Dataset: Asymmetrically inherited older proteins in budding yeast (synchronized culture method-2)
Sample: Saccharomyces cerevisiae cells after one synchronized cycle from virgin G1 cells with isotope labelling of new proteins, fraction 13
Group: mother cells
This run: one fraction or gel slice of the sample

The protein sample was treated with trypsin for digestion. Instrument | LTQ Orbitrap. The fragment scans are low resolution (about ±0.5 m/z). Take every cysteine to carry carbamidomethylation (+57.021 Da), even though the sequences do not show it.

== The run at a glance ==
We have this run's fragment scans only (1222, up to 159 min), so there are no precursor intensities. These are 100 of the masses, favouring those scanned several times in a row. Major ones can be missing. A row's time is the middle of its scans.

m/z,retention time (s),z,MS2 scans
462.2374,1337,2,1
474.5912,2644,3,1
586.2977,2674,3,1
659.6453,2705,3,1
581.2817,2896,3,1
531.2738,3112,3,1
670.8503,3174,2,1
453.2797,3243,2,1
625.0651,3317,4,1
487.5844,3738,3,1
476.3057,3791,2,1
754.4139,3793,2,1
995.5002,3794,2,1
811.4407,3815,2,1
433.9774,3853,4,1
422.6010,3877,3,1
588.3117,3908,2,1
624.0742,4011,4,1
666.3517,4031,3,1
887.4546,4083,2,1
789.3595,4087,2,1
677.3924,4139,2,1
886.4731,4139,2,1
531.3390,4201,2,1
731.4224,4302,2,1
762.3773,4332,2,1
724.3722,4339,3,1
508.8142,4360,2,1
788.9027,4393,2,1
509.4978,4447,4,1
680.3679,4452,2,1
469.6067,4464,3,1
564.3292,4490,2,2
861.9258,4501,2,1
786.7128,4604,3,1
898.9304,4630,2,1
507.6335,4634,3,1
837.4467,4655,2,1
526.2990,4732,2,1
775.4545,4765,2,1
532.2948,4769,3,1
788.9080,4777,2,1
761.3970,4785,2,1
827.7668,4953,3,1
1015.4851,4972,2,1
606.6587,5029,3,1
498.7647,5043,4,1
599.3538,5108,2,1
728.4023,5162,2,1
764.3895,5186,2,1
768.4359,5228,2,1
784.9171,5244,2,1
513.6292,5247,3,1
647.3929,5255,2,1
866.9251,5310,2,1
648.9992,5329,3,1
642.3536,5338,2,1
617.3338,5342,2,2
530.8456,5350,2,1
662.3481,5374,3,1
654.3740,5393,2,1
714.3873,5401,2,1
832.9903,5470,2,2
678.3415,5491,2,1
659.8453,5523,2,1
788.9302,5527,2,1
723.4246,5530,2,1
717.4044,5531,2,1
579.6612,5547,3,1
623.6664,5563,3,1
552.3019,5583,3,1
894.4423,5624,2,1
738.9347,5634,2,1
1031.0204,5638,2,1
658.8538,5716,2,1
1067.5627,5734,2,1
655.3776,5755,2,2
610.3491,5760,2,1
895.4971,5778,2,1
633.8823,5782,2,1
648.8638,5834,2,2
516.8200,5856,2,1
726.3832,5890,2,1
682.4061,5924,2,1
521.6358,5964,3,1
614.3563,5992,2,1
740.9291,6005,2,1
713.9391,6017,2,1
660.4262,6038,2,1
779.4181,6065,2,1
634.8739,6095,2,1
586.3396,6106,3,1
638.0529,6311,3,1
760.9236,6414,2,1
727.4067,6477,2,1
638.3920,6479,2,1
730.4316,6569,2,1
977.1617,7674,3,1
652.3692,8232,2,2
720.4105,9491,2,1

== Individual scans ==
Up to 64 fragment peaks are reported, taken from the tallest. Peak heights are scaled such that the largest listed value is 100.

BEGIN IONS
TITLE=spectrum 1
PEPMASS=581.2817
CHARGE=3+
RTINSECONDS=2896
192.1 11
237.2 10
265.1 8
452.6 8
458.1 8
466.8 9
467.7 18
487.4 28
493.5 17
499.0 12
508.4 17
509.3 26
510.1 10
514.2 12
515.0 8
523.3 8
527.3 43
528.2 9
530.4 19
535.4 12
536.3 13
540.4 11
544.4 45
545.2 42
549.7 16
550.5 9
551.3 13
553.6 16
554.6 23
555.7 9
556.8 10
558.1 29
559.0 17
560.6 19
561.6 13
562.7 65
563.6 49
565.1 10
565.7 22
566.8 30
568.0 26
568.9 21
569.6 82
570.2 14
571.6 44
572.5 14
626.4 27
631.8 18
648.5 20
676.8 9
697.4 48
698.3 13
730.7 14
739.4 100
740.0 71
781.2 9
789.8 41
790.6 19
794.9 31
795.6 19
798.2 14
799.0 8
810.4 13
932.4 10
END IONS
Top candidate: YTSQHEWIAVHQDK
Conf.: 99%
Also possible: none found
From: Glycine cleavage system H protein, mitochondrial (GCV3, P39726)
Identified fragments: b2 = 265.1, b7^2+ = 466.8, y8^2+ = 499.0, y4-H2O = 509.3, y4-H2O isotope = 510.1, b8^2+ = 523.3, y4 = 527.3, y4 isotope = 528.2, y5 = 626.4, y10^2+ = 631.8, b11^2+ = 676.8, y6 = 697.4, y6 isotope = 698.3, y12^2+ = 739.4, y13^2+ = 789.8, y7 = 810.4, b7 = 932.4

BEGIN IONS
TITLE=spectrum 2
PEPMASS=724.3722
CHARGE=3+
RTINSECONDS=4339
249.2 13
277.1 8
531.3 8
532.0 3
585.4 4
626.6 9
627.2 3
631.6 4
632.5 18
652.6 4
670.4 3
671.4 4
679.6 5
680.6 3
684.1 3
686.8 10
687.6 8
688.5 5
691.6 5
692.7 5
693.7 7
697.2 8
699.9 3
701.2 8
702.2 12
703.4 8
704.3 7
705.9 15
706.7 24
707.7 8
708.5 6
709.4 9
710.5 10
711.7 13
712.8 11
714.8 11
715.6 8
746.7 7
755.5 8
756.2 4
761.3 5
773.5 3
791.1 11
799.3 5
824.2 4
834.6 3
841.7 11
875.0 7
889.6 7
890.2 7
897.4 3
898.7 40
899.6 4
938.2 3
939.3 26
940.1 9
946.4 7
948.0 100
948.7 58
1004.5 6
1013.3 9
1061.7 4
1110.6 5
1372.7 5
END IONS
Top candidate: YIVNTAHPVDGGWGLHSVDK[Label:13C(6)]
Conf.: 99%
Also possible: none found
From: Lanosterol synthase ERG7 (ERG7, P38604)
Identified fragments: a2 = 249.2, b2 = 277.1, y10^2+ = 531.3, y18^3+ = 632.5, y13^2+ = 686.8, b13^2+ = 705.9, y14^2+ = 755.5, y7 = 761.3, y15^2+ or b15^2+ = 791.1, b7 = 799.3, y16^2+ = 841.7, y17^2+ = 898.7, y18^2+ = 948.0, y10 = 1061.7, b10 = 1110.6, y13 = 1372.7

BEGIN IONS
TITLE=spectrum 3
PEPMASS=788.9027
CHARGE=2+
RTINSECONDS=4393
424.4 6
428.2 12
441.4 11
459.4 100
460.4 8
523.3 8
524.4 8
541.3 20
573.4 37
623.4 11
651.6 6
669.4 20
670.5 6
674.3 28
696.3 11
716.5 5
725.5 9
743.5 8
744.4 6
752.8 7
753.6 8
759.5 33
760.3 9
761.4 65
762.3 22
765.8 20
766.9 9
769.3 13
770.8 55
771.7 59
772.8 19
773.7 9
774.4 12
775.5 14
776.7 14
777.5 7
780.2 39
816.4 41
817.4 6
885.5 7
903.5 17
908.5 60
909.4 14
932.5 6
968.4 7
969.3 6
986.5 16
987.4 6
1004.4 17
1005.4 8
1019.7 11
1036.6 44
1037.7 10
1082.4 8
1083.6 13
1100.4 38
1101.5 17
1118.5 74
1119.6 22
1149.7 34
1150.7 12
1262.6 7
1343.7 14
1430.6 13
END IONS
Top candidate: ADQILQFSTNPQSK
Conf.: 99%
Also possible: none found
From: Exportin-1 (CRM1, P30822)
Identified fragments: b4 = 428.2, y4 = 459.4, y4 isotope = 460.4, b5-H2O = 523.3, b5 = 541.3, y5 = 573.4, b6-H2O = 651.6, b6 = 669.4, b6 isotope = 670.5, y6 = 674.3, y12^2+ = 696.3, y7-H2O = 743.5, y13^2+ = 753.6, y7 = 761.4, y7 isotope = 762.3, parent-H2O^2+ = 780.2, b7 = 816.4, b7 isotope = 817.4, b8-H2O = 885.5, b8 = 903.5, y8 = 908.5, y8 isotope = 909.4, b9-H2O = 986.5, b9 = 1004.4, b9 isotope = 1005.4, y9 = 1036.6, y9 isotope = 1037.7, b10 = 1118.5, b10 isotope = 1119.6, y10 = 1149.7, y10 isotope = 1150.7, y11 = 1262.6, b12 = 1343.7, b13 = 1430.6

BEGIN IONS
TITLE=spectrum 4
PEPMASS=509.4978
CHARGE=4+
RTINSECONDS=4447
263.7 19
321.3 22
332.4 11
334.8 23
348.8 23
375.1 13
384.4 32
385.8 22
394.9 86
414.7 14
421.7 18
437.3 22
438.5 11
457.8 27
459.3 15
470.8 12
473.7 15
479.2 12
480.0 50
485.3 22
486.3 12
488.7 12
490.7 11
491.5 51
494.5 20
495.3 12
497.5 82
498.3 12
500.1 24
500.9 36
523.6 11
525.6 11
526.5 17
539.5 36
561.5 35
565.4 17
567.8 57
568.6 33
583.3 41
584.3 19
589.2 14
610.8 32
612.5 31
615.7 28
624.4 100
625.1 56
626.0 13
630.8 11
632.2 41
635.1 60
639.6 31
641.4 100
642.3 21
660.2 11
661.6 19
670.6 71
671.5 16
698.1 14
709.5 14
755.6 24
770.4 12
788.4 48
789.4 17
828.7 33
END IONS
Top candidate: SDKDHIAFYGIFDGHGGAK
Conf.: 99%
Also possible: none found
From: Protein phosphatase 2C homolog 2 (PTC2, P39966)
Identified fragments: y4 = 332.4, b6^2+ = 348.8, b7^2+ = 384.4, y8^2+ = 394.9, b8^2+ = 457.8, y10^2+ = 480.0, y6 = 526.5, b9^2+ = 539.5, y11^2+ = 561.5, b5-H2O = 565.4, b10^2+ = 567.8, b5 = 583.3, b5 isotope = 584.3, b11^2+ = 624.4, y12^2+ = 635.1, y7 = 641.4, y7 isotope = 642.3, y13^2+ = 670.6, b12^2+ = 698.1, b13^2+ = 755.6, y8-H2O = 770.4, y8 = 788.4, y8 isotope = 789.4

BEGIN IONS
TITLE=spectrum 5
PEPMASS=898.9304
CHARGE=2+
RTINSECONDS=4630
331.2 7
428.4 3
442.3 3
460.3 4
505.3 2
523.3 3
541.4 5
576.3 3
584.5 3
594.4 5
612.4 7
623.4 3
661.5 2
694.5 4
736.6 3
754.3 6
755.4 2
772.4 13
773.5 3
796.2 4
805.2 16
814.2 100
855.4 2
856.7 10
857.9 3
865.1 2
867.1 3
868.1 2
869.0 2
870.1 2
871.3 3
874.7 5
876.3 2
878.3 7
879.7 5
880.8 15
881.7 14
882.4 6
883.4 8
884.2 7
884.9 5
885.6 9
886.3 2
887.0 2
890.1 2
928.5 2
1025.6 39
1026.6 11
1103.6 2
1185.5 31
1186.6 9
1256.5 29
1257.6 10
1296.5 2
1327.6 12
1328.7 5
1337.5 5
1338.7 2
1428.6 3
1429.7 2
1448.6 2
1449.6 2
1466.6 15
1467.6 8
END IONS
Top candidate: GLPTTAACPSFAYEPSK
Conf.: 99%
Also possible: none found
From: Urea amidolyase (DUR1,2, P32528)
Identified fragments: y3 = 331.2, y4 = 460.3, b6-H2O = 523.3, b6 = 541.4, b7-H2O = 594.4, b7 = 612.4, y5 = 623.4, y6 = 694.5, b8-H2O = 754.3, b8-H2O isotope = 755.4, b8 = 772.4, b8 isotope = 773.5, y15-H2O^2+ = 805.2, y15^2+ = 814.2, parent-H2O^2+ = 890.1, y9 = 1025.6, y9 isotope = 1026.6, b11 = 1103.6, y10 = 1185.5, y10 isotope = 1186.6, y11 = 1256.5, y11 isotope = 1257.6, y12 = 1327.6, y12 isotope = 1328.7, b13 = 1337.5, b13 isotope = 1338.7, y13 = 1428.6, y13 isotope = 1429.7, b14-H2O = 1448.6, b14-H2O isotope = 1449.6, b14 = 1466.6, b14 isotope = 1467.6

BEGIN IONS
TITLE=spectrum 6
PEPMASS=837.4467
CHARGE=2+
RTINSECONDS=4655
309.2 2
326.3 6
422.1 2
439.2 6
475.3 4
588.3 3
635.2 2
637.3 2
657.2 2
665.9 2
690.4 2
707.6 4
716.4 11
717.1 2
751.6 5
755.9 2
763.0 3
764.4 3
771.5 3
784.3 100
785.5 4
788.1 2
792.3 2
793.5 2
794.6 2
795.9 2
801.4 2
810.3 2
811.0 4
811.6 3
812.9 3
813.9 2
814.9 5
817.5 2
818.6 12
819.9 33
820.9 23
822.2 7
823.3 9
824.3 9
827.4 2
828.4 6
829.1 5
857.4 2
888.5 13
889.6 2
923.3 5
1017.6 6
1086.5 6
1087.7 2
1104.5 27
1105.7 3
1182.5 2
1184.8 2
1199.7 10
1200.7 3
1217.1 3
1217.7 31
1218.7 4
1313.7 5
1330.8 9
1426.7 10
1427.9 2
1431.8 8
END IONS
Top candidate: NQTILSEHYLNITK
Conf.: 99%
Also possible: none found
From: ATP-dependent RNA helicase HCA4 (HCA4, P20448) (or a close relative)
Identified fragments: b4-H2O = 439.2, y4 = 475.3, y5 = 588.3, y12^2+ = 716.4, y6 = 751.6, parent-H2O^2+ = 828.4, y7 = 888.5, y7 isotope = 889.6, y8 = 1017.6, y9 = 1104.5, y9 isotope = 1105.7, b10 = 1199.7, y10 = 1217.7, y10 isotope = 1218.7, y11 = 1330.8, b12 = 1426.7, y12 = 1431.8

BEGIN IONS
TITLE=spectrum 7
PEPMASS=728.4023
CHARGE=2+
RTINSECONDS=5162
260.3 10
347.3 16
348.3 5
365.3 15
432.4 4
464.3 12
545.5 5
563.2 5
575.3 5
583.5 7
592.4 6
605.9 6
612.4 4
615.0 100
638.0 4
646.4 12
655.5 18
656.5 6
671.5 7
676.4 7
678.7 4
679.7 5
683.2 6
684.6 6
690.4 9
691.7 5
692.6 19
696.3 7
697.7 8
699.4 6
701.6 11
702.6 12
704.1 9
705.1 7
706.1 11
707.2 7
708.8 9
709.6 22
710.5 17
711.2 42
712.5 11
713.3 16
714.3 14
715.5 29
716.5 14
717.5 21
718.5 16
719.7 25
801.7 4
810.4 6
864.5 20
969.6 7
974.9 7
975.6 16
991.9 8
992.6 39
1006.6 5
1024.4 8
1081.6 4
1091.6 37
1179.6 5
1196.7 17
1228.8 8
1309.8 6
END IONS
Top candidate: NLHVQFATLGDLK
Conf.: 99%
Also possible: none found
From: Coatomer subunit beta (SEC26, P41810)
Identified fragments: y2 = 260.3, b3-H2O = 347.3, b3 = 365.3, y4 = 432.4, b4 = 464.3, y5 = 545.5, b5-NH3 = 575.3, b5 = 592.4, y11-H2O^2+ = 605.9, y11^2+ = 615.0, y6 = 646.4, b12^2+ = 655.5, y12^2+ = 671.5, y7-H2O = 699.4, y7 = 717.5, parent-H2O^2+ = 719.7, b7 = 810.4, y8 = 864.5, y9-NH3 = 975.6, y9 = 992.6, b9-H2O = 1006.6, b10 = 1081.6, y10 = 1091.6, b11-NH3 = 1179.6, b11 = 1196.7, y11 = 1228.8, b12 = 1309.8

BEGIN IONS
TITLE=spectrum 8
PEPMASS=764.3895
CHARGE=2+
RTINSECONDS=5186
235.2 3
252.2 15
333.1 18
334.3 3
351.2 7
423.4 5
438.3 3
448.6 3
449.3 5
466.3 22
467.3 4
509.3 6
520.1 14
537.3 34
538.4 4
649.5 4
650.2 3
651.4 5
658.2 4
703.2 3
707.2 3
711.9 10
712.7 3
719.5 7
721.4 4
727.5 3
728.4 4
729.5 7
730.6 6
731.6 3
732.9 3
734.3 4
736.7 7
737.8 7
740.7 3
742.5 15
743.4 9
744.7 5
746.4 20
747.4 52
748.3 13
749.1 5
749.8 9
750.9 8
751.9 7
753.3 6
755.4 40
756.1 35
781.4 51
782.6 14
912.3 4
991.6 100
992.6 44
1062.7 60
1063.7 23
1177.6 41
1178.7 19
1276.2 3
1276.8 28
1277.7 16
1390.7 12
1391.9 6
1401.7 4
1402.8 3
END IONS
Top candidate: HNVDAPIPNFFTR
Conf.: 99%
Also possible: none found
From: Vacuolar amino acid transporter 3 (AVT3, P36062)
Identified fragments: b2-NH3 = 235.2, b2 = 252.2, b3-H2O = 333.1, b3 = 351.2, y3 = 423.4, a4 = 438.3, b4-NH3 = 449.3, b4 = 466.3, b4 isotope = 467.3, a5 = 509.3, b5 = 537.3, b5 isotope = 538.4, a7 = 719.5, b7-H2O = 729.5, b7 = 747.4, b7 isotope = 748.3, parent-H2O^2+ = 755.4, y6 = 781.4, y6 isotope = 782.6, y8 = 991.6, y8 isotope = 992.6, y9 = 1062.7, y9 isotope = 1063.7, y10 = 1177.6, y10 isotope = 1178.7, y11 = 1276.8, y11 isotope = 1277.7, y12 = 1390.7

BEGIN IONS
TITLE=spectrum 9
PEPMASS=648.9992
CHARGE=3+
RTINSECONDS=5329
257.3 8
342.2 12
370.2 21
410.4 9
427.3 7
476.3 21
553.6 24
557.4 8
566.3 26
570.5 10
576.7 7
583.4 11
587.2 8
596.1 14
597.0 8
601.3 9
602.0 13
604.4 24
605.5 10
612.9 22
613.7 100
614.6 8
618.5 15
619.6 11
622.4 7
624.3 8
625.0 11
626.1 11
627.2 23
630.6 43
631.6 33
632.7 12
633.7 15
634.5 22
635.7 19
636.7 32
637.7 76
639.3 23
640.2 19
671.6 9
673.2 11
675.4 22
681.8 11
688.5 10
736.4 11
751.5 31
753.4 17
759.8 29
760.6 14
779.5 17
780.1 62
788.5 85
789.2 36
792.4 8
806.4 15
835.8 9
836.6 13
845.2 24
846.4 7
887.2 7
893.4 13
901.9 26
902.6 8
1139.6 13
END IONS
Top candidate: AANLGGVAVSGLEMAQNSQK
Conf.: 99%
Also possible: none found
From: NADP-specific glutamate dehydrogenase 2 (GDH3, P39708)
Identified fragments: b4 = 370.2, b5 = 427.3, y4 = 476.3, y10^2+ = 553.6, b7-NH3 = 566.3, b13^2+ = 570.5, b7 = 583.4, y5 = 604.4, y5 isotope = 605.5, b15^2+ = 671.6, y6 = 675.4, y13^2+ = 681.8, b9-NH3 = 736.4, b9 = 753.4, y15^2+ = 759.8, y16^2+ = 788.5, b17^2+ = 792.4, y7 = 806.4, y17^2+ = 845.2, y18^2+ = 901.9, b13 = 1139.6

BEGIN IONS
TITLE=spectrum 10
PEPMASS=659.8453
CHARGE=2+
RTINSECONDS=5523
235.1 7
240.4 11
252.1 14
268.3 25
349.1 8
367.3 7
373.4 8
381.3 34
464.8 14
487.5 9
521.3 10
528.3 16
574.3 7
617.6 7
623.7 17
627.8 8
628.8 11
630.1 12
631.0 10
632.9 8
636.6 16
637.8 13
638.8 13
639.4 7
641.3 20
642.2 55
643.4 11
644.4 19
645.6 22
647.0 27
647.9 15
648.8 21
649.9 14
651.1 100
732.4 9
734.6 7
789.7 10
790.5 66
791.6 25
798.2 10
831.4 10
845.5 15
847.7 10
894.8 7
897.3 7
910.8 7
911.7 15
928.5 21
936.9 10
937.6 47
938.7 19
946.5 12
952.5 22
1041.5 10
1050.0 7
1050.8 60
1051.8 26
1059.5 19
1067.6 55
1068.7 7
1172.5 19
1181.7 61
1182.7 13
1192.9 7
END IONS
Top candidate: HNDSMFLTLLK
Conf.: 99%
Also possible: none found
From: Vacuole morphology and inheritance protein 14 (VAC14, Q06708)
Identified fragments: b2-NH3 = 235.1, b2 = 252.1, b3-H2O = 349.1, y3 = 373.4, parent-H2O^2+ = 651.1, y6 = 734.6, b7 = 845.5, b8 = 946.5, y8 = 952.5, b9-H2O = 1041.5, b9 = 1059.5, y9 = 1067.6, y9 isotope = 1068.7, b10 = 1172.5, y10 = 1181.7, y10 isotope = 1182.7

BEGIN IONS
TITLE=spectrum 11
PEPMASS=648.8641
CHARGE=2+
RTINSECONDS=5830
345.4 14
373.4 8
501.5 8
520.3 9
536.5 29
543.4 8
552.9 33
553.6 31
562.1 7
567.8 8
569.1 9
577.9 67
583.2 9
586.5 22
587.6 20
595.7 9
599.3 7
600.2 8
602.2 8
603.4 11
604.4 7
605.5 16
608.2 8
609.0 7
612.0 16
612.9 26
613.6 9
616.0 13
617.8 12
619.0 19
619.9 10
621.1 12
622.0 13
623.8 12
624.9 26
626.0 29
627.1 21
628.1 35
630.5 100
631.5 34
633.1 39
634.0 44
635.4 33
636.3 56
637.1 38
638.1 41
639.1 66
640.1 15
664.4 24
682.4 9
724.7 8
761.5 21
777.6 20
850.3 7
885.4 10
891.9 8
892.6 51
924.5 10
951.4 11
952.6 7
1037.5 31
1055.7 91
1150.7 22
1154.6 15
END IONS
Top candidate: AAVYDLQYILK
Conf.: 99%
Also possible: none found
From: Vacuolar calcium ion transporter (VCX1, Q99385)
Identified fragments: y3 = 373.4, b5 = 520.3, y4 = 536.5, y9^2+ = 577.9, y5 = 664.4, b7 = 761.5, y6 = 777.6, y7 = 892.6, b8 = 924.5, b9 = 1037.5, y8 = 1055.7, b10 = 1150.7, y9 = 1154.6

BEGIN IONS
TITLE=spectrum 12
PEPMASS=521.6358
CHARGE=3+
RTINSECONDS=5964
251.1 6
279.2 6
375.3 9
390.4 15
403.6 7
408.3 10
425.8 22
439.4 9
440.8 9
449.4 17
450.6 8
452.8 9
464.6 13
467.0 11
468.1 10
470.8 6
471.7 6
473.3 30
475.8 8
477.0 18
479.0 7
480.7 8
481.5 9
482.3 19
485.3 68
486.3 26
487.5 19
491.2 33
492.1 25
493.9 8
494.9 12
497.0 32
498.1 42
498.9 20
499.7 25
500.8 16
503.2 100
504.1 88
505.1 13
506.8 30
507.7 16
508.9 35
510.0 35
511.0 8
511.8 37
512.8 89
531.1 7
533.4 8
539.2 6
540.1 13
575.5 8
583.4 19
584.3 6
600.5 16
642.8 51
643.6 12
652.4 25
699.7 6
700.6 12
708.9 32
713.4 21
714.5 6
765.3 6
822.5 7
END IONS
Top candidate: HLSTPQDALLNLIK
Conf.: 99%
Also possible: none found
From: Superkiller protein 3 (SKI3, P17883)
Identified fragments: b2 = 251.1, b7^2+ = 390.4, b8^2+ = 425.8, b9^2+ = 482.3, y5-NH3 = 583.4, y5-NH3 isotope = 584.3, y5 = 600.5, b12-H2O^2+ = 643.6, b12^2+ = 652.4, b13^2+ = 708.9, y6 or y13^2+ = 713.4

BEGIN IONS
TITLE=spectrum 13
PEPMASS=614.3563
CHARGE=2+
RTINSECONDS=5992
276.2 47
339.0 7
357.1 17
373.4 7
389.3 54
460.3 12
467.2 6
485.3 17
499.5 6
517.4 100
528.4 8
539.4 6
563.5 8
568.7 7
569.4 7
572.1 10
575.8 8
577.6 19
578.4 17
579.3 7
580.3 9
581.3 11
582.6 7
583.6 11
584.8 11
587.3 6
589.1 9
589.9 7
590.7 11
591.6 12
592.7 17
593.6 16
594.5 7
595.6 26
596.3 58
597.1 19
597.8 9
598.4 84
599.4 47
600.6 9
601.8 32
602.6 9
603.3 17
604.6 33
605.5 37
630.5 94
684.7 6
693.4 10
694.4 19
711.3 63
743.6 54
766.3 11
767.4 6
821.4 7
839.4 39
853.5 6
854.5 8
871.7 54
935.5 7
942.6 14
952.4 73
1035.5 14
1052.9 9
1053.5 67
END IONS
Top candidate: GDLAQILQLTR
Conf.: 99%
Also possible: none found
From: Aldehyde dehydrogenase [NAD(P)+] 1 (ALD2, P47771)
Identified fragments: y2 = 276.2, b4-H2O = 339.0, b4 = 357.1, y3 = 389.3, b5-H2O = 467.2, b5 = 485.3, y4-H2O = 499.5, y4 = 517.4, y9^2+ = 528.4, b6-H2O = 580.3, b6-NH3 = 581.3, b6 = 598.4, parent-H2O^2+ = 605.5, y5 = 630.5, b7-H2O = 693.4, b7-NH3 = 694.4, b7 = 711.3, y6 = 743.6, b8-H2O = 821.4, b8 = 839.4, y7-H2O = 853.5, y7-NH3 = 854.5, y7 = 871.7, b9-NH3 = 935.5, y8 = 942.6, b9 = 952.4, b10 = 1053.5

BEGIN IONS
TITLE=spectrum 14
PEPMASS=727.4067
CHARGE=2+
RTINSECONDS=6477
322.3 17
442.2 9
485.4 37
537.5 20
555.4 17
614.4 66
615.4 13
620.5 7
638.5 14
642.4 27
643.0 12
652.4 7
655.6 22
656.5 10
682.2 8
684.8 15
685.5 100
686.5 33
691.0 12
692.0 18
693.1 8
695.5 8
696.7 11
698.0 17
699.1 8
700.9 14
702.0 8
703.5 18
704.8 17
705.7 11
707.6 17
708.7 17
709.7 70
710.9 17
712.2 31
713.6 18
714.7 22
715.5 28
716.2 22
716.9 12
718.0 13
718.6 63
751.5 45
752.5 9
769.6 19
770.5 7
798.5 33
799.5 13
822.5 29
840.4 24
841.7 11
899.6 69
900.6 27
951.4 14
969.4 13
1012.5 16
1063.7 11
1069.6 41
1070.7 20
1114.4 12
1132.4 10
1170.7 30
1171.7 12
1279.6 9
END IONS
Top candidate: VALTGLTIAEYFR
Conf.: 99%
Also possible: none found
From: ATP synthase subunit beta, mitochondrial (ATP2, P00830)
Identified fragments: y2 = 322.3, y3 = 485.4, b6-H2O = 537.5, b6 = 555.4, y4 = 614.4, y4 isotope = 615.4, b7-H2O = 638.5, y5 = 685.5, y5 isotope = 686.5, parent-H2O^2+ = 718.6, b8-H2O = 751.5, b8-H2O isotope = 752.5, b8 = 769.6, b8 isotope = 770.5, y6 = 798.5, y6 isotope = 799.5, b9-H2O = 822.5, y7 = 899.6, y7 isotope = 900.6, y8 = 1012.5, y9 = 1069.6, y9 isotope = 1070.7, y10 = 1170.7, y10 isotope = 1171.7

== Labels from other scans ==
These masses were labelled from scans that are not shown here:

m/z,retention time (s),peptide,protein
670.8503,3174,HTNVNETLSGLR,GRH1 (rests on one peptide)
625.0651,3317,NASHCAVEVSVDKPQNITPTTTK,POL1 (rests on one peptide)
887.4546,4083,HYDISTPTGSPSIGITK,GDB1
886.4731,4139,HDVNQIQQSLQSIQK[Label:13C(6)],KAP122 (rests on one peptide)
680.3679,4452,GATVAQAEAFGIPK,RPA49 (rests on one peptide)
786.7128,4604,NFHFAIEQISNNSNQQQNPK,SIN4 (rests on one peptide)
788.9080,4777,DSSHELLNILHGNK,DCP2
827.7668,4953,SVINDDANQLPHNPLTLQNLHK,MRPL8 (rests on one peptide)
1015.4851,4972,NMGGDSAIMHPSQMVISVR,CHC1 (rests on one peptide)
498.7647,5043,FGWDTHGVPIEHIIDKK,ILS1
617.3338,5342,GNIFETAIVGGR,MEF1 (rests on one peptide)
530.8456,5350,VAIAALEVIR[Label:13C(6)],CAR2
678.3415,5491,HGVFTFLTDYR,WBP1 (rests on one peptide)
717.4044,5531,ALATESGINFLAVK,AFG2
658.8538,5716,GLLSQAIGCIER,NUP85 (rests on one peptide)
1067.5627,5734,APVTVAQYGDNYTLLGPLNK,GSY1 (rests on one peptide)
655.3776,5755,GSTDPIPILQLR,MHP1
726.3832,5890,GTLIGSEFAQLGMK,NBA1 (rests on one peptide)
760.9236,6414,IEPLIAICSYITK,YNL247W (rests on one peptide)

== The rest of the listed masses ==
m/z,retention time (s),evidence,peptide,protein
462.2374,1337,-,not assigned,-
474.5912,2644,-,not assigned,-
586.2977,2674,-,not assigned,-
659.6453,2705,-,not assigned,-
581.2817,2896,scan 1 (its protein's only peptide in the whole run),YTSQHEWIAVHQDK,GCV3 (rests on one peptide)
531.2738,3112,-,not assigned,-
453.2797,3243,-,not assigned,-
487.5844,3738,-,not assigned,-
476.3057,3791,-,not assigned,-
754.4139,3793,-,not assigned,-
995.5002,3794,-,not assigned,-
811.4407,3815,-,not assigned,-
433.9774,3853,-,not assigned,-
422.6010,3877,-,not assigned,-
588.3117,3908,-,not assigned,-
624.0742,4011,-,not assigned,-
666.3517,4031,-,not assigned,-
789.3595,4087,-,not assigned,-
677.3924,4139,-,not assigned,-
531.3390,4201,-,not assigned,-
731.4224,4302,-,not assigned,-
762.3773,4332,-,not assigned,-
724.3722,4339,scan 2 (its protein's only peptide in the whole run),YIVNTAHPVDGGWGLHSVDK[Label:13C(6)],ERG7 (rests on one peptide)
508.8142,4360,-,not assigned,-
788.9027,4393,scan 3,ADQILQFSTNPQSK,CRM1
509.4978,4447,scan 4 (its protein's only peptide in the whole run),SDKDHIAFYGIFDGHGGAK,PTC2 (rests on one peptide)
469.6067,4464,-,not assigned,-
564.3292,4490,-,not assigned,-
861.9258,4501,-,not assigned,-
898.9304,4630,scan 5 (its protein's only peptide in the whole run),GLPTTAACPSFAYEPSK,"DUR1,2 (rests on one peptide)"
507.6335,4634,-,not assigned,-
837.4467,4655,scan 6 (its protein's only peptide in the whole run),NQTILSEHYLNITK,HCA4 (or a close relative) (rests on one peptide)
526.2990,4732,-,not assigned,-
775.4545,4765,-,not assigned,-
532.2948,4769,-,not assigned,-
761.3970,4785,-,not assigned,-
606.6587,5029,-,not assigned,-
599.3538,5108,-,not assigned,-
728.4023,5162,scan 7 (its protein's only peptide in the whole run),NLHVQFATLGDLK,SEC26 (rests on one peptide)
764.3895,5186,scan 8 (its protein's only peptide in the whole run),HNVDAPIPNFFTR,AVT3 (rests on one peptide)
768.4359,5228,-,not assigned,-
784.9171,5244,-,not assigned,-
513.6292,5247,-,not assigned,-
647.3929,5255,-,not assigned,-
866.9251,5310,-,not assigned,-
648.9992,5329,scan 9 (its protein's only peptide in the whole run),AANLGGVAVSGLEMAQNSQK,GDH3 (rests on one peptide)
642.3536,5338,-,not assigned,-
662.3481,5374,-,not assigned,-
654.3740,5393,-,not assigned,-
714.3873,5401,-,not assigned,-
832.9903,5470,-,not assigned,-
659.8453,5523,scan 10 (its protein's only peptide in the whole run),HNDSMFLTLLK,VAC14 (rests on one peptide)
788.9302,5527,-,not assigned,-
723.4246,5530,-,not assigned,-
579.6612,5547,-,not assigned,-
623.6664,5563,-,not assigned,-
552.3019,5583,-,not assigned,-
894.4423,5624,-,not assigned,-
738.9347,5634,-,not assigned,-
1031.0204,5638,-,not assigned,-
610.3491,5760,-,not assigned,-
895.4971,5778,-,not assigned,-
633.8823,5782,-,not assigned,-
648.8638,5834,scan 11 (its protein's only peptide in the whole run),AAVYDLQYILK,VCX1 (rests on one peptide)
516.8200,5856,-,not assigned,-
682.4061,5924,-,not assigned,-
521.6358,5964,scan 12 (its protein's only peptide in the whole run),HLSTPQDALLNLIK,SKI3 (rests on one peptide)
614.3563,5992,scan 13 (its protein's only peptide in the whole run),GDLAQILQLTR,ALD2 (rests on one peptide)
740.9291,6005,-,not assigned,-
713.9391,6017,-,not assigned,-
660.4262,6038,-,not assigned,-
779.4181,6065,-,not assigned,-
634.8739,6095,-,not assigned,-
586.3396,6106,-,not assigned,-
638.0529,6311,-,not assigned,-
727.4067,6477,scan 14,VALTGLTIAEYFR,ATP2
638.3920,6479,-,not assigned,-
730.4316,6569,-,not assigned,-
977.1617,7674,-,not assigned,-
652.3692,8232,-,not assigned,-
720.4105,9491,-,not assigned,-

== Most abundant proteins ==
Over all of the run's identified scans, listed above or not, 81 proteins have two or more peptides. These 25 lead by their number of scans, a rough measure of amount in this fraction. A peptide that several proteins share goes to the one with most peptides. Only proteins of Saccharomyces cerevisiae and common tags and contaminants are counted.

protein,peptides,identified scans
"Enolase 2 (ENO2, P00925)",2,30
"Fructose-bisphosphate aldolase (FBA1, P14540)",2,8
"Multifunctional protein URA2 (URA2, P07259)",7,7
"Acetyl-CoA carboxylase (ACC1, Q00955)",6,6
"Elongation factor 2 (EFT1, P32324)",6,6
"Ribosome-associated molecular chaperone SSB2 (SSB2, P40150)",5,6
"Glucokinase-1 (GLK1, P17709)",4,6
"Magnesium-activated aldehyde dehydrogenase, cytosolic (ALD6, P54115)",4,5
"Pyruvate kinase 1 (CDC19, P00549)",3,5
"Phosphoglycerate kinase (PGK1, P00560)",3,5
"Pyruvate decarboxylase isozyme 1 (PDC1, P06169)",2,5
"Fatty acid synthase subunit alpha (FAS2, P19097)",4,4
"Serine hydroxymethyltransferase, cytosolic (SHM2, P37291)",4,4
"Importin subunit beta-4 (KAP123, P40069)",4,4
"ATP synthase subunit beta, mitochondrial (ATP2, P00830)",4,4
"Fatty acid synthase subunit beta (FAS1, P07149)",4,4
"Putative proline--tRNA ligase YHR020W (YHR020W, P38708)",3,4
"Heat shock protein SSA2 (SSA2, P10592) (or a close relative)",3,4
"NADP-dependent alcohol dehydrogenase 6 (ADH6, Q04894)",2,4
"Large ribosomal subunit protein uL14A (RPL23A, P0CX41)",2,4
"Phosphoribosylformylglycinamidine synthase (ADE6, P38972)",2,4
"Cystathionine beta-synthase (CYS4, P32582)",3,3
"Glycogen debranching enzyme (GDB1, Q06625)",3,3
"ATP-dependent 6-phosphofructokinase subunit alpha (PFK1, P16861)",3,3
"Ketol-acid reductoisomerase, mitochondrial (ILV5, P06168)",3,3